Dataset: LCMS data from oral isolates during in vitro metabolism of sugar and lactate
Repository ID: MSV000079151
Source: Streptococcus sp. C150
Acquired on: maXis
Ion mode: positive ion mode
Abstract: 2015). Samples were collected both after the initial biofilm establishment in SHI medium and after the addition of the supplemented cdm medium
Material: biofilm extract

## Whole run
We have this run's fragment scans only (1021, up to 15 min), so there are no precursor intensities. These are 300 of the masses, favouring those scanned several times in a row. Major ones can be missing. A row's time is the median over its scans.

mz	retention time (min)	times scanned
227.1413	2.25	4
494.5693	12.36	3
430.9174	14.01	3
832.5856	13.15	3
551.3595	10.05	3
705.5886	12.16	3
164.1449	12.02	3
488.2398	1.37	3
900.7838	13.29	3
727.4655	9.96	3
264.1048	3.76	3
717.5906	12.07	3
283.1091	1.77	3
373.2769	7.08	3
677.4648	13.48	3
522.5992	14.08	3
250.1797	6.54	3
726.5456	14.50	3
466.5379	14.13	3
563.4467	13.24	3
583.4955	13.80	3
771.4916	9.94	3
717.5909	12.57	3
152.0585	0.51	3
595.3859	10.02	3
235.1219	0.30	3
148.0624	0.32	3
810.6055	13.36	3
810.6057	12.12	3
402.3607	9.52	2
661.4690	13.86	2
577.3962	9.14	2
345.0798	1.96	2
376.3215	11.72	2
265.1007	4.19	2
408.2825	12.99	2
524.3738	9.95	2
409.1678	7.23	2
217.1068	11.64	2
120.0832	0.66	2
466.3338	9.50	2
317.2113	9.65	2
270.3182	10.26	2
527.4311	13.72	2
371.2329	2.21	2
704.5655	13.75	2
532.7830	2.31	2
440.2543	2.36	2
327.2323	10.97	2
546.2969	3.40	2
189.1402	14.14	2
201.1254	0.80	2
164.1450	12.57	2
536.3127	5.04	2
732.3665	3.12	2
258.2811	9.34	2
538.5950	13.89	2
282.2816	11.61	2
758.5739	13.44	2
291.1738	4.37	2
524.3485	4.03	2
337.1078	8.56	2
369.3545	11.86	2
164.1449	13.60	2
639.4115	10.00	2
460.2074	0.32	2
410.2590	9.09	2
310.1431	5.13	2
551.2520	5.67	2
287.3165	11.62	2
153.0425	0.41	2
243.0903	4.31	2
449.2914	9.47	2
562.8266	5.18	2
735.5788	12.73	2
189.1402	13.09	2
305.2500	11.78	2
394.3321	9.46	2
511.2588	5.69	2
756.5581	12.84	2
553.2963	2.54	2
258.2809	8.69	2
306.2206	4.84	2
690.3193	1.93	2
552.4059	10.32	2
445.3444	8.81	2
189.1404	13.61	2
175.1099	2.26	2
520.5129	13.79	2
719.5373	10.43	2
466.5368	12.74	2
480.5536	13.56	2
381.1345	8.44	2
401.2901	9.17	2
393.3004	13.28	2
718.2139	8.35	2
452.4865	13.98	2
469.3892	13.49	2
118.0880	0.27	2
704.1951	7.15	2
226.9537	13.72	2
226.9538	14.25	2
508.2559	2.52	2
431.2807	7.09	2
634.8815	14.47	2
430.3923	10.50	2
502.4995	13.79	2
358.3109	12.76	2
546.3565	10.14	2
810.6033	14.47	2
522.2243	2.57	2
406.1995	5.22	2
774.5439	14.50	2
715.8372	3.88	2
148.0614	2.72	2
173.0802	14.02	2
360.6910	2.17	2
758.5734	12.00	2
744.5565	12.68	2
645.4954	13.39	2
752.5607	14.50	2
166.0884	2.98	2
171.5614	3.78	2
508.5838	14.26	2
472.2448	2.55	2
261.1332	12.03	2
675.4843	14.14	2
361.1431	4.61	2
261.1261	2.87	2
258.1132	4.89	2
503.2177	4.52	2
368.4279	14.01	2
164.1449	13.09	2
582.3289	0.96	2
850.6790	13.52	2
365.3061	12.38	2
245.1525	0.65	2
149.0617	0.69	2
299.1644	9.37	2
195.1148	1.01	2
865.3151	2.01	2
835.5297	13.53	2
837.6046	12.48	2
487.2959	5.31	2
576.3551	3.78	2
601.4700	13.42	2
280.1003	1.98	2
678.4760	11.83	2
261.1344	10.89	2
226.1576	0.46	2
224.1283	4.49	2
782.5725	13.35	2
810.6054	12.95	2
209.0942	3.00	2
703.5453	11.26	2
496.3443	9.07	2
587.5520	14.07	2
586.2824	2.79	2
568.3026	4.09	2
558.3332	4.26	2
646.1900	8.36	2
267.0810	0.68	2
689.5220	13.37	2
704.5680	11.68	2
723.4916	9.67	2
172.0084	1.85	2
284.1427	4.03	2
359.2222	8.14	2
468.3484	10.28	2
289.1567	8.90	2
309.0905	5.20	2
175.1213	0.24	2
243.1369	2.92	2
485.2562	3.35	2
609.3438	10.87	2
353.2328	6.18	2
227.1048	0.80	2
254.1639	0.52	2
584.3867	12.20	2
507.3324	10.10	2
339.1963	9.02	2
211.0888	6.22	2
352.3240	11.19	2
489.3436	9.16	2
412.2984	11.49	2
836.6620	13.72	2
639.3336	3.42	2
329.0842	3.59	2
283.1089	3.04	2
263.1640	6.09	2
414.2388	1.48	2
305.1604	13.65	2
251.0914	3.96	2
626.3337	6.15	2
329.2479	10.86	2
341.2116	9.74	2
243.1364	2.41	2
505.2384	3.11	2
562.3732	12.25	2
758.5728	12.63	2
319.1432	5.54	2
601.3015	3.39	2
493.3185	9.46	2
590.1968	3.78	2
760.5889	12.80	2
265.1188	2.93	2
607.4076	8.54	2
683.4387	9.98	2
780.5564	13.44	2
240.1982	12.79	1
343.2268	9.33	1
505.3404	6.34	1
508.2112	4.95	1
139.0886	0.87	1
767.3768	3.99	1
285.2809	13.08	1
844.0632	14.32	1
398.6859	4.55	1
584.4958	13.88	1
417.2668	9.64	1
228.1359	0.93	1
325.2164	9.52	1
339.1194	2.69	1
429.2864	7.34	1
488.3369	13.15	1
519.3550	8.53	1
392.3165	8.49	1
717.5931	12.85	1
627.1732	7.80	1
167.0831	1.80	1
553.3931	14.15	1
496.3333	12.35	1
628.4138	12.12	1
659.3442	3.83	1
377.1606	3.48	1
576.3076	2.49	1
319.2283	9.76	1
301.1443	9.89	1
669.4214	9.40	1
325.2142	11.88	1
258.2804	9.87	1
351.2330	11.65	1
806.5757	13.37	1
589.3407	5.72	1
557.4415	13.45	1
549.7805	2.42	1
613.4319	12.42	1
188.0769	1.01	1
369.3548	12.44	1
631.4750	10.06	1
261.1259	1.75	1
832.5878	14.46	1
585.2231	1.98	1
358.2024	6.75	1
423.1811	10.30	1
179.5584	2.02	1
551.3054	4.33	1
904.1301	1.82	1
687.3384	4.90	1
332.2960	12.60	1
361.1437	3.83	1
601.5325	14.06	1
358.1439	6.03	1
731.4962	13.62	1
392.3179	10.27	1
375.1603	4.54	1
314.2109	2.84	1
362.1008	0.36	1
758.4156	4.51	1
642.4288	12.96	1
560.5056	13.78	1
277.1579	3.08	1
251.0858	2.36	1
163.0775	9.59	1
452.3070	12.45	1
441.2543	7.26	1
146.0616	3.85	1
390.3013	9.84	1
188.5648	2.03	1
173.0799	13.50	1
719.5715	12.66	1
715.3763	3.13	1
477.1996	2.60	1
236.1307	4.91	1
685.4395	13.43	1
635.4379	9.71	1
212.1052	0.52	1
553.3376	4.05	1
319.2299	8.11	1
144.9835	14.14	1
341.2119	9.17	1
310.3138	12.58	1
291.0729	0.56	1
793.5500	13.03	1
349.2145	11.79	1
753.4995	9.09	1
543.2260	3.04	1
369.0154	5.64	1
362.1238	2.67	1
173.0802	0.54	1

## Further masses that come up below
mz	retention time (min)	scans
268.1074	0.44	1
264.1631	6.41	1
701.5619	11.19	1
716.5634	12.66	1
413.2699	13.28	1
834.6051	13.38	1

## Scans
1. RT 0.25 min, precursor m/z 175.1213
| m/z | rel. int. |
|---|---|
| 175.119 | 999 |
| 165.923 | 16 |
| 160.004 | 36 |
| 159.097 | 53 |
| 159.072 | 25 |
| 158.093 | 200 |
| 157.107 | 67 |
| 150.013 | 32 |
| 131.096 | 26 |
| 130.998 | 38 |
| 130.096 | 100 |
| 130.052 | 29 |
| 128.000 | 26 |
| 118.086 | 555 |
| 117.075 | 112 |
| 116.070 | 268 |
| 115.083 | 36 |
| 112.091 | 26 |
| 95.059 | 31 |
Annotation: [M+H]+ of C6H14N4O2, probably Arginine, NC(N)=NCCCC(N)C(=O)O. (p = 0.83). Likely class: Carboxylic acids and derivatives.
Fragment ions:
95.059 C5H7N2+
116.070 C5H10NO2+ (piece *CCCC(N)C(=O)O)
118.086 C5H12NO2+ (piece *CCCC(N)C(=O)O)
130.096 C5H12N3O+
157.107 C6H13N4O+
158.093 C6H12N3O2+
175.119 C6H15N4O2+ precursor
Ranked candidates for C6H14N4O2 [M+H]+:
Arginine, NC(N)=NCCCC(N)C(=O)O 83%
none of these 17%

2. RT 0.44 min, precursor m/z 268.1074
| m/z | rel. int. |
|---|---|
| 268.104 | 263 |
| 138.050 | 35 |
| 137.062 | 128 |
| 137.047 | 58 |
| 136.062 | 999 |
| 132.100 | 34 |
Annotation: [M+H]+ of C10H13N5O4, probably Adenosine, Nc1ncnc2c1ncn2C1OC(CO)C(O)C1O. (p = 0.74).
Fragment ions:
136.062 C5H6N5+ protonated adenine
268.104 C10H14N5O4+ precursor
Ranked candidates for C10H13N5O4 [M+H]+:
Adenosine, Nc1ncnc2c1ncn2C1OC(CO)C(O)C1O 74%
none of these 26%

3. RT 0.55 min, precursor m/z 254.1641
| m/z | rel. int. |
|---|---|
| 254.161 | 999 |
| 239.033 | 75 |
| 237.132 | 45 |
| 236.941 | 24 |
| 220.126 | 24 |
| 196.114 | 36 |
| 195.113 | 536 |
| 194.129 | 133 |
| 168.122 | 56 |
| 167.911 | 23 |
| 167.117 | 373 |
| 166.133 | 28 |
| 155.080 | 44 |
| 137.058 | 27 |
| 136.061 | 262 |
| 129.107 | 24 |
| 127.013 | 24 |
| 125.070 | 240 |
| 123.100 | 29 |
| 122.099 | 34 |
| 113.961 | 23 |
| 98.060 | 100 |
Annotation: [M+H]+ of C11H19N5O2; a weak lead is Verpacamide A, NC(N)=NCCCC1NC(=O)C2CCCN2C1=O or something close to it. (p = 0.62).
Fragment ions:
98.060 C5H8NO+
125.070 C6H9N2O+
136.061 C5H6N5+
137.058 C8H9O2+
155.080 C7H11N2O2+
166.133 C9H16N3+
167.117 C9H15N2O+
194.129 C10H16N3O+
195.113 C10H15N2O2+
237.132 C11H17N4O2+
254.161 C11H20N5O2+ precursor

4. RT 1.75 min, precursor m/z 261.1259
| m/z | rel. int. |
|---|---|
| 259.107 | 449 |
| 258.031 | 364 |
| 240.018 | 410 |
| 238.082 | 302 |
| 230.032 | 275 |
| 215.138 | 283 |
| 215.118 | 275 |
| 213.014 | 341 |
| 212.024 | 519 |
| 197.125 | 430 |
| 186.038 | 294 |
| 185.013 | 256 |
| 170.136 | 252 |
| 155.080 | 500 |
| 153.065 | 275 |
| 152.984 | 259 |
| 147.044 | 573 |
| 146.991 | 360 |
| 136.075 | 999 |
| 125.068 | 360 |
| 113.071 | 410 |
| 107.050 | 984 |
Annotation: [M+H]+ of C14H16N2O3; a weak lead is cyclo(tyrosyl-prolyl), O=C1NC(Cc2ccc(O)cc2)C(=O)N2CCCC12 or something close to it.

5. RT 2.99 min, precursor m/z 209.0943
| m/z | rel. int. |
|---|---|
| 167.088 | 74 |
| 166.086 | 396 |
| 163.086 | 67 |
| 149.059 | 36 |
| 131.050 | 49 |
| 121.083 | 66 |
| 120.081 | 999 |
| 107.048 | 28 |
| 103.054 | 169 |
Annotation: [M+H]+ of C10H12N2O3, probably N-carbamoylphenylalanine, NC(=O)NC(Cc1ccccc1)C(=O)O. (p = 0.74).
Fragment ions:
103.054 C8H7+
120.081 C8H10N+ phenylalanine immonium
131.050 C9H7O+
163.086 C9H11N2O+
166.086 C9H12NO2+
Ranked candidates for C10H12N2O3 [M+H]+:
N-carbamoylphenylalanine, NC(=O)NC(Cc1ccccc1)C(=O)O 74%
none of these 26%

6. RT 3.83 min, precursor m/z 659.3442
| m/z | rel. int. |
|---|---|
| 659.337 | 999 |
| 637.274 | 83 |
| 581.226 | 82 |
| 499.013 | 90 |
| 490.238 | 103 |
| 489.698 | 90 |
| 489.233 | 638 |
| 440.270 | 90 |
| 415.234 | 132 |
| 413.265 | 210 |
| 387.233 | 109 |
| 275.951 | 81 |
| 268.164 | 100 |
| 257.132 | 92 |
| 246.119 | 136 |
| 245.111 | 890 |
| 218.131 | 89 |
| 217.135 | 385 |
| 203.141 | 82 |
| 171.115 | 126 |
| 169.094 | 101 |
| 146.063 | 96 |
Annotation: [M+H]+ of C32H46N6O9; a weak lead is CC(NC(=O)C(N)C(C)C)C(=O)N1CCCC1C(=O)NC(Cc1ccccc1)C(=O)N1CCCC1C(=O)NC(CCC(=O)O)C(=O)O or something close to it. This scan alone may not settle the call. (p = 0.60).
Fragment ions:
171.115 C13H15+
217.135 C13H17N2O+
246.119 C8H16N5O4+
659.337 C32H47N6O9+ precursor

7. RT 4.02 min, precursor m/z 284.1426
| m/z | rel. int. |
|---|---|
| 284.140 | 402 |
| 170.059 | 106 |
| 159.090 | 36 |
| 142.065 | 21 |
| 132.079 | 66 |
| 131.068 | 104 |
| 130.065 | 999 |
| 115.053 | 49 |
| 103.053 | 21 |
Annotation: cyclo(L-Trp-L-Pro), O=C1NC(Cc2c[nH]c3ccccc23)C(=O)N2CCCC12 or a close isomer (C16H17N3O2, [M+H]+). (p = 0.96). Likely class: Carboxylic acids and derivatives.
Fragment ions:
115.053 C9H7+
130.065 C9H8N+
132.079 C9H10N+
170.059 C11H8NO+
284.140 C16H18N3O2+ precursor

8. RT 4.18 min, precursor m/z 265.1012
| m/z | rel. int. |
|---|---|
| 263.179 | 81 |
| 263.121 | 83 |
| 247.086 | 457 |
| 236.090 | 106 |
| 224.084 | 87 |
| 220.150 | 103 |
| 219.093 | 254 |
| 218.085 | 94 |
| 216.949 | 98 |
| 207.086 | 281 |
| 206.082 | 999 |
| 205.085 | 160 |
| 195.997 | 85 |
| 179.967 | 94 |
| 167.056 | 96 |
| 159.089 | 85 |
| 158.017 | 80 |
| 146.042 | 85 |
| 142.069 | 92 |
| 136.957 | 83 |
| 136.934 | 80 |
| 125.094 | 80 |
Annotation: [M+H]+ of C16H12N2O2; best candidate, uncertain: Perlolyrine, OCc1ccc(-c2nccc3c2[nH]c2ccccc23)o1. This scan alone may not settle the call. (p = 0.66).
Fragment ions:
219.093 C15H11N2+
247.086 C16H11N2O+
Ranked candidates for C16H12N2O2 [M+H]+:
Perlolyrine, OCc1ccc(-c2nccc3c2[nH]c2ccccc23)o1 66%
none of these 34%

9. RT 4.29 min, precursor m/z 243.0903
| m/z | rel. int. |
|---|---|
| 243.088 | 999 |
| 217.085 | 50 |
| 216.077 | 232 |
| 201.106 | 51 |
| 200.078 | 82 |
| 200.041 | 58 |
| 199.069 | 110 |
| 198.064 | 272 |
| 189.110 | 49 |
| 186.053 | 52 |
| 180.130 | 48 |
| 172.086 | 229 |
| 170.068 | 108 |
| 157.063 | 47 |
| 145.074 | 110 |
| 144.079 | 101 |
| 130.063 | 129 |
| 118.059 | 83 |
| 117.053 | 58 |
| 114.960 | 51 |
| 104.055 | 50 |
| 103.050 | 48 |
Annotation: [M+H]+ of C12H10N4O2; best candidate, uncertain: lumichrome, Cc1cc2nc3[nH]c(=O)[nH]c(=O)c3nc2cc1C.

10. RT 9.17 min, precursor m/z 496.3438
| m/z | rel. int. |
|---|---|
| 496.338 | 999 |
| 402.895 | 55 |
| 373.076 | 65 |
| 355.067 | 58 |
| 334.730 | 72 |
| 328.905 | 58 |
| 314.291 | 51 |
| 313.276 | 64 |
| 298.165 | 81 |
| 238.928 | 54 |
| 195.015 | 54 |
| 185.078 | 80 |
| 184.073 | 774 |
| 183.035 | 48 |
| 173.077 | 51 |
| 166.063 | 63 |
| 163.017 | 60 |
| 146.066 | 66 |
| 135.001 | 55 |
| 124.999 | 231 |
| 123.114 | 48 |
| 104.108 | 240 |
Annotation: lysophosphatidylcholine; LPC 16:0; C24H50NO7P; [M+H]+.
Fragment ions:
104.108 C5H14NO+
124.999 C2H6O4P+
166.063 C5H13NO3P+
184.073 C5H15NO4P+
496.338 C24H51NO7P+ precursor

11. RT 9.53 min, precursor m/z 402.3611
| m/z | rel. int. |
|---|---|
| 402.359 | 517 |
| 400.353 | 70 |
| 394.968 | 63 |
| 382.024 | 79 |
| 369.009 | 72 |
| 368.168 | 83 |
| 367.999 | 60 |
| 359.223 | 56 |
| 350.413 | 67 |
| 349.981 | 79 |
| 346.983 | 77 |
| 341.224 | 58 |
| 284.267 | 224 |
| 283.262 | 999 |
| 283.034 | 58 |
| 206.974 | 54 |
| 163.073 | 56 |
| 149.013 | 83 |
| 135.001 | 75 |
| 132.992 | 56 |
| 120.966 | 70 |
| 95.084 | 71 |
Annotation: [M]+ of C23H48NO4; a weak lead is 2-hexadecanoyloxyethyl-bis(2-hydroxyethyl)-methylazanium, CCCCCCCCCCCCCCCC(=O)OCC[N+](C)(CCO)CCO or something close to it. This scan alone may not settle the call. (p = 0.64).
Fragment ions:
95.084 C7H11+
283.262 C18H35O2+

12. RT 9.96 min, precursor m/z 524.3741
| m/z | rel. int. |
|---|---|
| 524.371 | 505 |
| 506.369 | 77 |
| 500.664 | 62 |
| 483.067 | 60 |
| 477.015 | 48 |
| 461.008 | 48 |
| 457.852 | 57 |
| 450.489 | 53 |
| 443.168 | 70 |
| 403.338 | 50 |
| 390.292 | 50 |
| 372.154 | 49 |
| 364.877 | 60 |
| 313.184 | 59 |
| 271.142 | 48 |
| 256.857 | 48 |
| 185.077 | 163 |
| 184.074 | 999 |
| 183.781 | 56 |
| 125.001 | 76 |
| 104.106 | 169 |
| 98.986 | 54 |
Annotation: Lipid: LPC 18:0 (C26H54NO7P, [M+H]+). Branching and the place of the chain on the backbone are not determined.
Fragment ions:
104.106 C5H14NO+
125.001 C2H6O4P+
524.371 C26H55NO7P+ precursor

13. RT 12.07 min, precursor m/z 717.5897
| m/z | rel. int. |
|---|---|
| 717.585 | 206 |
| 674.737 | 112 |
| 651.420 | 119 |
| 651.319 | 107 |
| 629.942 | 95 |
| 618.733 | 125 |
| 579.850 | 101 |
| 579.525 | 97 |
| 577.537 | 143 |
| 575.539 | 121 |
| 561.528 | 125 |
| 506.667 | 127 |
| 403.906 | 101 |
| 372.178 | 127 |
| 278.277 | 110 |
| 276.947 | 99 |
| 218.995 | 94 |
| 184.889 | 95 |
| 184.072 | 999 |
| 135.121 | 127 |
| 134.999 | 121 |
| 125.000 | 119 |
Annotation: Level 3: SM 35:1;O2 | C40H81N2O6P | [M+H]+.
Fragment ions:
125.000 C2H6O4P+
184.072 C5H15NO4P+
717.585 C40H82N2O6P+ precursor

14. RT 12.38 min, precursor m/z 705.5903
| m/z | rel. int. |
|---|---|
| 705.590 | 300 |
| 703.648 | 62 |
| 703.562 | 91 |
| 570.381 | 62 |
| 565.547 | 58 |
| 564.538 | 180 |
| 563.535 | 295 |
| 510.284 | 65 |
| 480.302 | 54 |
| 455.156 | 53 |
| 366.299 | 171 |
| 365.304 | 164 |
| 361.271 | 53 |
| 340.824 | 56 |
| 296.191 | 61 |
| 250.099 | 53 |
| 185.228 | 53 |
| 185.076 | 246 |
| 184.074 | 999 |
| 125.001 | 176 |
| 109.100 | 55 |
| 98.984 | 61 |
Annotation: SM 34:0;O2, C39H81N2O6P, [M+H]+; sphingomyelin by its class-specific fragments. Only the total of carbons and double bonds is known.
Fragment ions:
98.984 H4O4P+
109.100 C8H13+
185.228 C13H29+
366.299 C22H40NO3+
564.538 C36H70NO3+
705.590 C39H82N2O6P+ precursor

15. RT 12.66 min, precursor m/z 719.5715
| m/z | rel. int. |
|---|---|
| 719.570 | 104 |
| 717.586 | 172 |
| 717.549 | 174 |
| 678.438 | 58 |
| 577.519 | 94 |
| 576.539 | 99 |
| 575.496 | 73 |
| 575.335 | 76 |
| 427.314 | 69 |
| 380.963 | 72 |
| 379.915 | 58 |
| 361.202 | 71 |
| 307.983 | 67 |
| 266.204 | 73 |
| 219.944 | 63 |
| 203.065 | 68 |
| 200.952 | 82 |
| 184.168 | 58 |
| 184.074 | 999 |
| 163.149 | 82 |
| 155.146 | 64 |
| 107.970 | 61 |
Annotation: Tentatively the lipid SM 34:1;O3 (C39H79N2O7P, [M+H]+). (p = 0.57).
Fragment ions:
163.149 C12H19+
184.168 C11H22NO+
719.570 C39H80N2O7P+ precursor

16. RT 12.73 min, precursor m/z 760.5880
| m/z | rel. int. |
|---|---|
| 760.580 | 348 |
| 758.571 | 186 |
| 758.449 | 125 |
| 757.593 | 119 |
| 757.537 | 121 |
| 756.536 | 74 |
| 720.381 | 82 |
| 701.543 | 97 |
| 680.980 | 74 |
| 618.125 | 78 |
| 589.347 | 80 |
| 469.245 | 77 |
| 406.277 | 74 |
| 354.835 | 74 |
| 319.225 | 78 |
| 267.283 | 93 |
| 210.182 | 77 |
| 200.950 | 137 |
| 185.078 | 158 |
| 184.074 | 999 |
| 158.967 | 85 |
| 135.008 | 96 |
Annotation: PC 34:1, C42H82NO8P, [M+H]+; phosphatidylcholine by its class-specific fragments. Sum composition; the individual chains are not resolved.
Fragment ions:
158.967 CH4O7P+
319.225 C20H31O3+
701.543 C40H78O7P+
760.580 C42H83NO8P+ precursor

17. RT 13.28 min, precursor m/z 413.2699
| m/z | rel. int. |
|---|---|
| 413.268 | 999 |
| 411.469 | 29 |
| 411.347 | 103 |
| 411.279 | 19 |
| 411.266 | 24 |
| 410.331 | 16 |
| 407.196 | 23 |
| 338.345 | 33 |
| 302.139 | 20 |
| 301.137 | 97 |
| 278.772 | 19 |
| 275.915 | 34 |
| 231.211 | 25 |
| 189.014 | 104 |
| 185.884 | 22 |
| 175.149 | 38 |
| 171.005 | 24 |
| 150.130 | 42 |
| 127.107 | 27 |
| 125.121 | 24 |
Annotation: [M+Na]+ of C24H38O4; a weak lead is Diisooctyl phthalate, CC(C)CCCCCOC(=O)c1ccccc1C(=O)OCCCCCC(C)C or something close to it.

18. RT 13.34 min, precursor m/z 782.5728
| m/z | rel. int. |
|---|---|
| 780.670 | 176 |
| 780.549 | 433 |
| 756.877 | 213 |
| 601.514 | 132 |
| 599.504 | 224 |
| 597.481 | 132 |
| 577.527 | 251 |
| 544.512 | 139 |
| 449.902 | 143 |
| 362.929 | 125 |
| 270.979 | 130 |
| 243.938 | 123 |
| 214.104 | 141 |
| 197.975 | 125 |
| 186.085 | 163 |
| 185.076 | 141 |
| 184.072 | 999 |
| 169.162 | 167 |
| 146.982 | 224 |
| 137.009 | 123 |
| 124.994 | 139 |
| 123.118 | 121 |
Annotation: Likely the lipid PC 36:4 (C44H80NO8P, [M+H]+).

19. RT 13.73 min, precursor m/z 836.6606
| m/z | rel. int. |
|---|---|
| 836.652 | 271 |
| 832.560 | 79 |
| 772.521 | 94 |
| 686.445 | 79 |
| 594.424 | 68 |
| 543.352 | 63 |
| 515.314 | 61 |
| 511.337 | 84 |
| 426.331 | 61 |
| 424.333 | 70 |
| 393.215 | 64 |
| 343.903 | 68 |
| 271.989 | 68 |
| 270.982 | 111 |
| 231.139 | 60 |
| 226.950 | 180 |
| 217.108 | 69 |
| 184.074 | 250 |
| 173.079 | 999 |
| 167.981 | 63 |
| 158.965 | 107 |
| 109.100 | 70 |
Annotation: Tentatively the lipid HexCer 41:1;O3 (C47H91NO9, [M+Na]+). This ion alone may not settle the call. (p = 0.68).
Fragment ions:
217.108 C10H17O5+
231.139 C15H19O2+
515.314 C25H48NaO9+
836.652 C47H91NNaO9+ precursor

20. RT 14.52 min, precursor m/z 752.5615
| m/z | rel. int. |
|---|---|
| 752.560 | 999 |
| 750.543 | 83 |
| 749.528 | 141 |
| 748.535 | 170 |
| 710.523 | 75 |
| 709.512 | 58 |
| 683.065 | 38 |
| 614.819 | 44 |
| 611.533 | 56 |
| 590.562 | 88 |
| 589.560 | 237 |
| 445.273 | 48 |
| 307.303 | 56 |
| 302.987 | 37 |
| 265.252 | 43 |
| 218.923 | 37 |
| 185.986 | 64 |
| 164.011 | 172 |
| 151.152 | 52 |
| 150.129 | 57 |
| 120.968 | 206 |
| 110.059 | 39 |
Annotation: Tentatively the lipid PE O-36:2 (C41H80NO7P, [M+Na]+). This ion alone may not settle the call. (p = 0.70).
Fragment ions:
120.968 C2H2O4P+
150.129 C10H16N+
611.533 C39H72NaO3+
709.512 C39H75NaO7P+
752.560 C41H80NNaO7P+ precursor

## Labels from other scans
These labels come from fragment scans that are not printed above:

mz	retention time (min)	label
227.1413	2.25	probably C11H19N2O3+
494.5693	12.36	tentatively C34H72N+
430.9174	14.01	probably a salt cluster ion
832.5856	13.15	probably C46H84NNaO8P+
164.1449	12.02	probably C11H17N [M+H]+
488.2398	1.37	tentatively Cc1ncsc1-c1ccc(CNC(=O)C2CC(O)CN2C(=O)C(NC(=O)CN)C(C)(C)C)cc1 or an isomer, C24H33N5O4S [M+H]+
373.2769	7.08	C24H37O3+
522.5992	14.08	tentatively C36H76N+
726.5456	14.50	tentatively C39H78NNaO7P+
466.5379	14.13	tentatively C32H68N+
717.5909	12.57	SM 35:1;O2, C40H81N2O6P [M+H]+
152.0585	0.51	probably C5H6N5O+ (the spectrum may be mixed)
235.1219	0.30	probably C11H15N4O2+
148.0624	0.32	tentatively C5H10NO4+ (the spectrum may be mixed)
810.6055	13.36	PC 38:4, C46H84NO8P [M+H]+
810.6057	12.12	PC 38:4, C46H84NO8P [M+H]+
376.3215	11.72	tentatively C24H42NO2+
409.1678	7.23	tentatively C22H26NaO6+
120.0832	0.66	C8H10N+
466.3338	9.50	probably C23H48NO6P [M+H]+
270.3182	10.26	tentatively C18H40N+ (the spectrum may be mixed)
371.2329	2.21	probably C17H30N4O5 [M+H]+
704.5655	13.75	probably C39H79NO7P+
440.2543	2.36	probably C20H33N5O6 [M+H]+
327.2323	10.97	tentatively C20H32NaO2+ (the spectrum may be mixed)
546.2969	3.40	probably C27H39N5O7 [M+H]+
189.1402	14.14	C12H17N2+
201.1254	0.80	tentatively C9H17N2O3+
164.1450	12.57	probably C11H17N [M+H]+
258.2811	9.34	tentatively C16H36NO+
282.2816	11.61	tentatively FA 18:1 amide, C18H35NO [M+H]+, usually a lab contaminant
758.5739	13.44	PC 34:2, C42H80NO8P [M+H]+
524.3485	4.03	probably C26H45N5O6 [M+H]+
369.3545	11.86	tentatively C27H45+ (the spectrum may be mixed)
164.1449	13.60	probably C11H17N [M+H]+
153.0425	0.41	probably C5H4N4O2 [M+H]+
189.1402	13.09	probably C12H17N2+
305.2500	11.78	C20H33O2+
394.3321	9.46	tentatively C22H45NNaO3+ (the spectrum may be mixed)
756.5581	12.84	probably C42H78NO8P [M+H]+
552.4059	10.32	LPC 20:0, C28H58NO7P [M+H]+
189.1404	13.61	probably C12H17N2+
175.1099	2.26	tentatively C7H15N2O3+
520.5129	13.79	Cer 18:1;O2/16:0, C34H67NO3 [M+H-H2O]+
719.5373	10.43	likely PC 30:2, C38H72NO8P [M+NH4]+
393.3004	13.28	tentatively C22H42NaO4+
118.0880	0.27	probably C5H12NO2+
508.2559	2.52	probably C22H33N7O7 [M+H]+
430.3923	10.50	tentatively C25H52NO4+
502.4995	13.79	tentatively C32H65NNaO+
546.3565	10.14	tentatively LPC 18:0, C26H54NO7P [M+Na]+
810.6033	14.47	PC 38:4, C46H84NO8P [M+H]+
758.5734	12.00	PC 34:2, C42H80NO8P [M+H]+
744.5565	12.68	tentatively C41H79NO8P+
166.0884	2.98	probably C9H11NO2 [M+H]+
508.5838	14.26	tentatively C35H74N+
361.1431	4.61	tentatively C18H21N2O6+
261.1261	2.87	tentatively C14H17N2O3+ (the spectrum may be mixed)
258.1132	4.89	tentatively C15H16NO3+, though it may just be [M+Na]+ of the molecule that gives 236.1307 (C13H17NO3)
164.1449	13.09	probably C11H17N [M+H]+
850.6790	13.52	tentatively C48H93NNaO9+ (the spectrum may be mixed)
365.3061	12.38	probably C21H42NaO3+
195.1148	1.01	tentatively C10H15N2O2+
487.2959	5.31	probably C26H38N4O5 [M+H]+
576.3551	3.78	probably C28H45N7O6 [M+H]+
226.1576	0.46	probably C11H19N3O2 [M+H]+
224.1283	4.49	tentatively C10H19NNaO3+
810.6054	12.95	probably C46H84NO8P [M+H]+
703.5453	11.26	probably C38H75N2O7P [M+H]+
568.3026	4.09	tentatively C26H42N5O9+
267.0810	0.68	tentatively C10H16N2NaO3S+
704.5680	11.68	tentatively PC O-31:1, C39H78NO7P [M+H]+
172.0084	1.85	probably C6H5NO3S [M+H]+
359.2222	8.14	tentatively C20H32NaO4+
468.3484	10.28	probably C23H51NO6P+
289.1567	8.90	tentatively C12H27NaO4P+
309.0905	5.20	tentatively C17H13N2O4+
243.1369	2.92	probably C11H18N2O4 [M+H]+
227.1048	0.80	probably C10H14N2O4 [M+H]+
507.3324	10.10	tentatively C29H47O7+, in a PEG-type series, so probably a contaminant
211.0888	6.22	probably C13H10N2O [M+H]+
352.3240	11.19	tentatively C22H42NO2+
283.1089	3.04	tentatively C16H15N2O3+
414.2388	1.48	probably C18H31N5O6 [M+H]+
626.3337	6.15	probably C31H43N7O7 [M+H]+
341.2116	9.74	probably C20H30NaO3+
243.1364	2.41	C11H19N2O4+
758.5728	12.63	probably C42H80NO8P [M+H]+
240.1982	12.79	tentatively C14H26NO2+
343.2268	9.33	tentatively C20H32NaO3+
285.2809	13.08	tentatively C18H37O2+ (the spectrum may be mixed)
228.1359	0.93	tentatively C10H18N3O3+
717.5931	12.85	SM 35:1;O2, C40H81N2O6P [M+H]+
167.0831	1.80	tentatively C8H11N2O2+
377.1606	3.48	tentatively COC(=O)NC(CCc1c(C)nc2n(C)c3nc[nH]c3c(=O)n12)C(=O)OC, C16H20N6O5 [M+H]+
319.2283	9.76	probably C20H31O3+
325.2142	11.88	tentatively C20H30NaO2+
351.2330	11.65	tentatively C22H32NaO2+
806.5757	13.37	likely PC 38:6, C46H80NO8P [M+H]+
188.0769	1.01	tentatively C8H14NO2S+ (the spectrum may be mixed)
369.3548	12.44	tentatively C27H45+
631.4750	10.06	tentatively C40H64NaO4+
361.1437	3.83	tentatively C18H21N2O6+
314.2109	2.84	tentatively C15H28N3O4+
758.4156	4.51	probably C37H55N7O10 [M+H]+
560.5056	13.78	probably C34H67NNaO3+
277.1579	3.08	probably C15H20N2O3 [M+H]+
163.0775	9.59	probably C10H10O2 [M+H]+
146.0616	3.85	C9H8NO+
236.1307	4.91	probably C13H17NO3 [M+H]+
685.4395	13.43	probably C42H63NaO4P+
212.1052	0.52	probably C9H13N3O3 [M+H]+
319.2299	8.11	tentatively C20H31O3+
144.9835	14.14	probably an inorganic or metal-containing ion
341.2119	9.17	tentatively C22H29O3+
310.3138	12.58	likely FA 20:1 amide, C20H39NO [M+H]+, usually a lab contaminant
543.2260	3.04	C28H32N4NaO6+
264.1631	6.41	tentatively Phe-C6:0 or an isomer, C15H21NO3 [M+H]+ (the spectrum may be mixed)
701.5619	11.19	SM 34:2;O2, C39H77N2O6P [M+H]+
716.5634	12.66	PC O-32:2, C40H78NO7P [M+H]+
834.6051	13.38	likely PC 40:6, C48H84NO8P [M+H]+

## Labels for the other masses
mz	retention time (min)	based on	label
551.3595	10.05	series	likely an ethoxylated polymer, in a series with steps of C2H4O
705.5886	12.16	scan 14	SM 34:0;O2, C39H81N2O6P [M+H]+
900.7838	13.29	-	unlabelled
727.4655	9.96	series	likely an ethoxylated polymer, in a series with steps of C2H4O
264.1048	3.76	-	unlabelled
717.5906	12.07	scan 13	SM 35:1;O2, C40H81N2O6P [M+H]+
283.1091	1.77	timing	probably [M+Na]+ of the molecule that gives 261.1259 (tentatively cyclo(tyrosyl-prolyl) or an isomer)
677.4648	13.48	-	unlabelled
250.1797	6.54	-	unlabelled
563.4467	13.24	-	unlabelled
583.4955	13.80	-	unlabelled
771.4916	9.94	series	likely an ethoxylated polymer, in a series with steps of C2H4O
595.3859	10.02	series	likely an ethoxylated polymer, in a series with steps of C2H4O
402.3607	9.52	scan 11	tentatively 2-hexadecanoyloxyethyl-bis(2-hydroxyethyl)-methylazanium or an isomer, C23H48NO4 [M]+, usually a lab contaminant
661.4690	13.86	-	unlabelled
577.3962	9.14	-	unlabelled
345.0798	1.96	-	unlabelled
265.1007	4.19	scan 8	tentatively Perlolyrine, C16H12N2O2 [M+H]+
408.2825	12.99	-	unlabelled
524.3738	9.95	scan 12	LPC 18:0, C26H54NO7P [M+H]+
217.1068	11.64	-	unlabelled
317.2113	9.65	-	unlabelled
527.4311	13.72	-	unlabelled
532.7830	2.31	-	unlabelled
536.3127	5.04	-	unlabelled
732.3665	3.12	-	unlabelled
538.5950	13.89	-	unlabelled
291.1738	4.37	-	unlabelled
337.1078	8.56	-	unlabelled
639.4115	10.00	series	likely an ethoxylated polymer, in a series with steps of C2H4O
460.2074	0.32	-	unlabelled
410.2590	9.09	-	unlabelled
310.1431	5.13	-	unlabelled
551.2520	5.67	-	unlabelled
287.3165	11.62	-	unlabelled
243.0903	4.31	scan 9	tentatively lumichrome, C12H10N4O2 [M+H]+
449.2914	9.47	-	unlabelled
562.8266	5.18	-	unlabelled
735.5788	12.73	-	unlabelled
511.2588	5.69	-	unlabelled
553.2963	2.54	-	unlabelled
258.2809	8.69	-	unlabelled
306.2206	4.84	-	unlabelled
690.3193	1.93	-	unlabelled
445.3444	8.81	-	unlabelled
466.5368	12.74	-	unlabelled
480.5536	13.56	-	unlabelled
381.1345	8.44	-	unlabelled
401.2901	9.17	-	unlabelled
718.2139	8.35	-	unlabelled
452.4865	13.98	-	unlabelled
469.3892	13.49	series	likely an ethoxylated polymer, in a series with steps of C2H4O
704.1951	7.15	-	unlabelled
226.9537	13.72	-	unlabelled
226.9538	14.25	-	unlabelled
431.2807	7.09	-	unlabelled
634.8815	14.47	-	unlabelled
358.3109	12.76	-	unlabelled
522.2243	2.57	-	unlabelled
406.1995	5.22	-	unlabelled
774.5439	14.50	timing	probably [M+2Na-H]+ of the molecule that gives 752.5607 (tentatively PE O-36:2)
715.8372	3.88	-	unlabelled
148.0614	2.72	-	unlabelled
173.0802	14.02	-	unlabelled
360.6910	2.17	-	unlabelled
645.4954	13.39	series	likely an ethoxylated polymer, in a series with steps of C2H4O
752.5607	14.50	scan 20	tentatively PE O-36:2, C41H80NO7P [M+Na]+
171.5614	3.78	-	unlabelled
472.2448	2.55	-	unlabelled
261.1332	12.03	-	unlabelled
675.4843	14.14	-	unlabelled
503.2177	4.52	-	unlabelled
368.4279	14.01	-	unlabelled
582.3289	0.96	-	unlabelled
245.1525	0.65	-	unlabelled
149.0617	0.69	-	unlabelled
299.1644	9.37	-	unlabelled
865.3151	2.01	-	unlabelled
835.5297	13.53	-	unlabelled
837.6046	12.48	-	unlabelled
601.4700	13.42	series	likely an ethoxylated polymer, in a series with steps of C2H4O
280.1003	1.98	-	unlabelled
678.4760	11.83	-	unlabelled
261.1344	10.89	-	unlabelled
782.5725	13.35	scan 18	likely PC 36:4, C44H80NO8P [M+H]+
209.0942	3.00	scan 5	likely N-carbamoylphenylalanine, C10H12N2O3 [M+H]+
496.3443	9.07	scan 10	LPC 16:0, C24H50NO7P [M+H]+
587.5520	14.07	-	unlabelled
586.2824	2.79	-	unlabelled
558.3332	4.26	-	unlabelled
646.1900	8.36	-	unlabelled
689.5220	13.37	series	likely an ethoxylated polymer, in a series with steps of C2H4O
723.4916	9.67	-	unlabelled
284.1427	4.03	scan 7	cyclo(L-Trp-L-Pro) or an isomer, C16H17N3O2 [M+H]+
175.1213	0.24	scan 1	likely Arginine, C6H14N4O2 [M+H]+
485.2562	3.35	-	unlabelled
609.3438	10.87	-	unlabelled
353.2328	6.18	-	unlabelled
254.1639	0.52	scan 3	tentatively Verpacamide A or an isomer, C11H19N5O2 [M+H]+
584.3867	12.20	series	likely an ethoxylated polymer, in a series with steps of C2H4O
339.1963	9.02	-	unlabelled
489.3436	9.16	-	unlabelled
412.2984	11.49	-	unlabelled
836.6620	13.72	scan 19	tentatively HexCer 41:1;O3, C47H91NO9 [M+Na]+
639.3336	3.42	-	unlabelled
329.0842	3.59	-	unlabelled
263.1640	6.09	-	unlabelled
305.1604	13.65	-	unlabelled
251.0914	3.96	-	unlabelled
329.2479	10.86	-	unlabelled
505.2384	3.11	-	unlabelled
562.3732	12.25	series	likely an ethoxylated polymer, in a series with steps of C2H4O
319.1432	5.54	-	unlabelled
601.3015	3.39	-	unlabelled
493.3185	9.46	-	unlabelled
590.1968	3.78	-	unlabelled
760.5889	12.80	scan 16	PC 34:1, C42H82NO8P [M+H]+
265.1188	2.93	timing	probably [M+Na]+ of the molecule that gives 243.1369 (C11H18N2O4)
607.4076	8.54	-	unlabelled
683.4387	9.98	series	likely an ethoxylated polymer, in a series with steps of C2H4O
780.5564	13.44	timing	probably [M+Na]+ of the molecule that gives 758.5739 (PC 34:2)
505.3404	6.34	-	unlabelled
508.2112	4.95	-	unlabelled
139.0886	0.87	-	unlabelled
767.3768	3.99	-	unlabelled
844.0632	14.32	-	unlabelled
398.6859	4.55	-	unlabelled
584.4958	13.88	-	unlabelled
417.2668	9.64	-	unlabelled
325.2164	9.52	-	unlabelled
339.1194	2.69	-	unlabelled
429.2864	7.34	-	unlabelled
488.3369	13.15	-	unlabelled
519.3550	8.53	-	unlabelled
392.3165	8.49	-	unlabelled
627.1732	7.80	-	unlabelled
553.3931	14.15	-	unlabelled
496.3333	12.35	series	likely an ethoxylated polymer, in a series with steps of C2H4O
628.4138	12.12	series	likely an ethoxylated polymer, in a series with steps of C2H4O
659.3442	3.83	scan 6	tentatively CC(NC(=O)C(N)C(C)C)C(=O)N1CCCC1C(=O)NC(Cc1ccccc1)C(=O)N1CCCC1C(=O)NC(CCC(=O)O)C(=O)O or an isomer, C32H46N6O9 [M+H]+
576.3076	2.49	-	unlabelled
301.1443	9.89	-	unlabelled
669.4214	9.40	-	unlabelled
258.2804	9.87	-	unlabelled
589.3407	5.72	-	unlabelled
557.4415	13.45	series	likely an ethoxylated polymer, in a series with steps of C2H4O
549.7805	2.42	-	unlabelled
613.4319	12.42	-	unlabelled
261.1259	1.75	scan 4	tentatively cyclo(tyrosyl-prolyl) or an isomer, C14H16N2O3 [M+H]+
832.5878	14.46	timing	probably [M+Na]+ of the molecule that gives 810.6033 (PC 38:4)
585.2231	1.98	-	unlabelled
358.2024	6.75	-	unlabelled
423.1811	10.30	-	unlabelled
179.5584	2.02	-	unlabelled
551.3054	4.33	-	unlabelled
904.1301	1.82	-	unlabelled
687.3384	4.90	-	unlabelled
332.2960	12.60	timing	probably [M+Na]+ of the molecule that gives 310.3138 (likely FA 20:1 amide), usually a lab contaminant
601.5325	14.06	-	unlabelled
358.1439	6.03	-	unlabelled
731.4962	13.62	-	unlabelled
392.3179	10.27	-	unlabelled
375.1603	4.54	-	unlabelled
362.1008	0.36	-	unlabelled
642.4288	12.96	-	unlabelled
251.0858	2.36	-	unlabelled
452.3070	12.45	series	likely an ethoxylated polymer, in a series with steps of C2H4O
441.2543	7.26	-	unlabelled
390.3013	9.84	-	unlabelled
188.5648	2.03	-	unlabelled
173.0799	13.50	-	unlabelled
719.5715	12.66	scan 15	tentatively SM 34:1;O3, C39H79N2O7P [M+H]+
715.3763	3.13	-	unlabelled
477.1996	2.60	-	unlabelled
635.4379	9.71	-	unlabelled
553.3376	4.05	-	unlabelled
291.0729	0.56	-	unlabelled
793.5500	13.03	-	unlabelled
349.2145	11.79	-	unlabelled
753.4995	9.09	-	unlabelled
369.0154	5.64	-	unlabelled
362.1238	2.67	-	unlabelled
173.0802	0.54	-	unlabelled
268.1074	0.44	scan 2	likely Adenosine, C10H13N5O4 [M+H]+
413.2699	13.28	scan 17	tentatively Diisooctyl phthalate or an isomer, C24H38O4 [M+Na]+, usually a lab contaminant

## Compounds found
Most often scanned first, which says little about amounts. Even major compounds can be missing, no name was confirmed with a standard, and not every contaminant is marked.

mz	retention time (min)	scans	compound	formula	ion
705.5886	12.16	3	SM 34:0;O2	C39H81N2O6P	[M+H]+
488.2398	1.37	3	tentatively Cc1ncsc1-c1ccc(CNC(=O)C2CC(O)CN2C(=O)C(NC(=O)CN)C(C)(C)C)cc1 or an isomer	C24H33N5O4S	[M+H]+
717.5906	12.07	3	SM 35:1;O2	C40H81N2O6P	[M+H]+
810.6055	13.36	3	PC 38:4	C46H84NO8P	[M+H]+
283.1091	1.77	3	tentatively cyclo(tyrosyl-prolyl) or an isomer	C14H16N2O3	probably [M+Na]+
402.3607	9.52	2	tentatively 2-hexadecanoyloxyethyl-bis(2-hydroxyethyl)-methylazanium or an isomer, usually a lab contaminant	C23H48NO4	[M]+
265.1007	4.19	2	tentatively Perlolyrine	C16H12N2O2	[M+H]+
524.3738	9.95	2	LPC 18:0	C26H54NO7P	[M+H]+
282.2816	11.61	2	tentatively FA 18:1 amide, usually a lab contaminant	C18H35NO	[M+H]+
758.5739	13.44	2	PC 34:2	C42H80NO8P	[M+H]+
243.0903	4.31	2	tentatively lumichrome	C12H10N4O2	[M+H]+
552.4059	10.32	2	LPC 20:0	C28H58NO7P	[M+H]+
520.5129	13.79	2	Cer 18:1;O2/16:0	C34H67NO3	[M+H-H2O]+
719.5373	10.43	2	likely PC 30:2	C38H72NO8P	[M+NH4]+
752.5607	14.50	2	tentatively PE O-36:2	C41H80NO7P	[M+Na]+
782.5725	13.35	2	likely PC 36:4	C44H80NO8P	[M+H]+
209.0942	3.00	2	likely N-carbamoylphenylalanine	C10H12N2O3	[M+H]+
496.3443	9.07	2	LPC 16:0	C24H50NO7P	[M+H]+
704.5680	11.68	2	tentatively PC O-31:1	C39H78NO7P	[M+H]+
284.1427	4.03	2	cyclo(L-Trp-L-Pro) or an isomer	C16H17N3O2	[M+H]+
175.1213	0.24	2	likely Arginine	C6H14N4O2	[M+H]+
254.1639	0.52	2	tentatively Verpacamide A or an isomer	C11H19N5O2	[M+H]+
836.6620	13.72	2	tentatively HexCer 41:1;O3	C47H91NO9	[M+Na]+
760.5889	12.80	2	PC 34:1	C42H82NO8P	[M+H]+
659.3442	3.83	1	tentatively CC(NC(=O)C(N)C(C)C)C(=O)N1CCCC1C(=O)NC(Cc1ccccc1)C(=O)N1CCCC1C(=O)NC(CCC(=O)O)C(=O)O or an isomer	C32H46N6O9	[M+H]+
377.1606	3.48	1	tentatively COC(=O)NC(CCc1c(C)nc2n(C)c3nc[nH]c3c(=O)n12)C(=O)OC	C16H20N6O5	[M+H]+
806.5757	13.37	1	likely PC 38:6	C46H80NO8P	[M+H]+
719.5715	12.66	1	tentatively SM 34:1;O3	C39H79N2O7P	[M+H]+
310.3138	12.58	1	likely FA 20:1 amide, usually a lab contaminant	C20H39NO	[M+H]+
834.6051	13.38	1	likely PC 40:6	C48H84NO8P	[M+H]+
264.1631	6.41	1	tentatively Phe-C6:0 or an isomer (the spectrum may be mixed)	C15H21NO3	[M+H]+
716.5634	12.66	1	PC O-32:2	C40H78NO7P	[M+H]+
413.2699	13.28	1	tentatively Diisooctyl phthalate or an isomer, usually a lab contaminant	C24H38O4	[M+Na]+
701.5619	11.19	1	SM 34:2;O2	C39H77N2O6P	[M+H]+
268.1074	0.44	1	likely Adenosine	C10H13N5O4	[M+H]+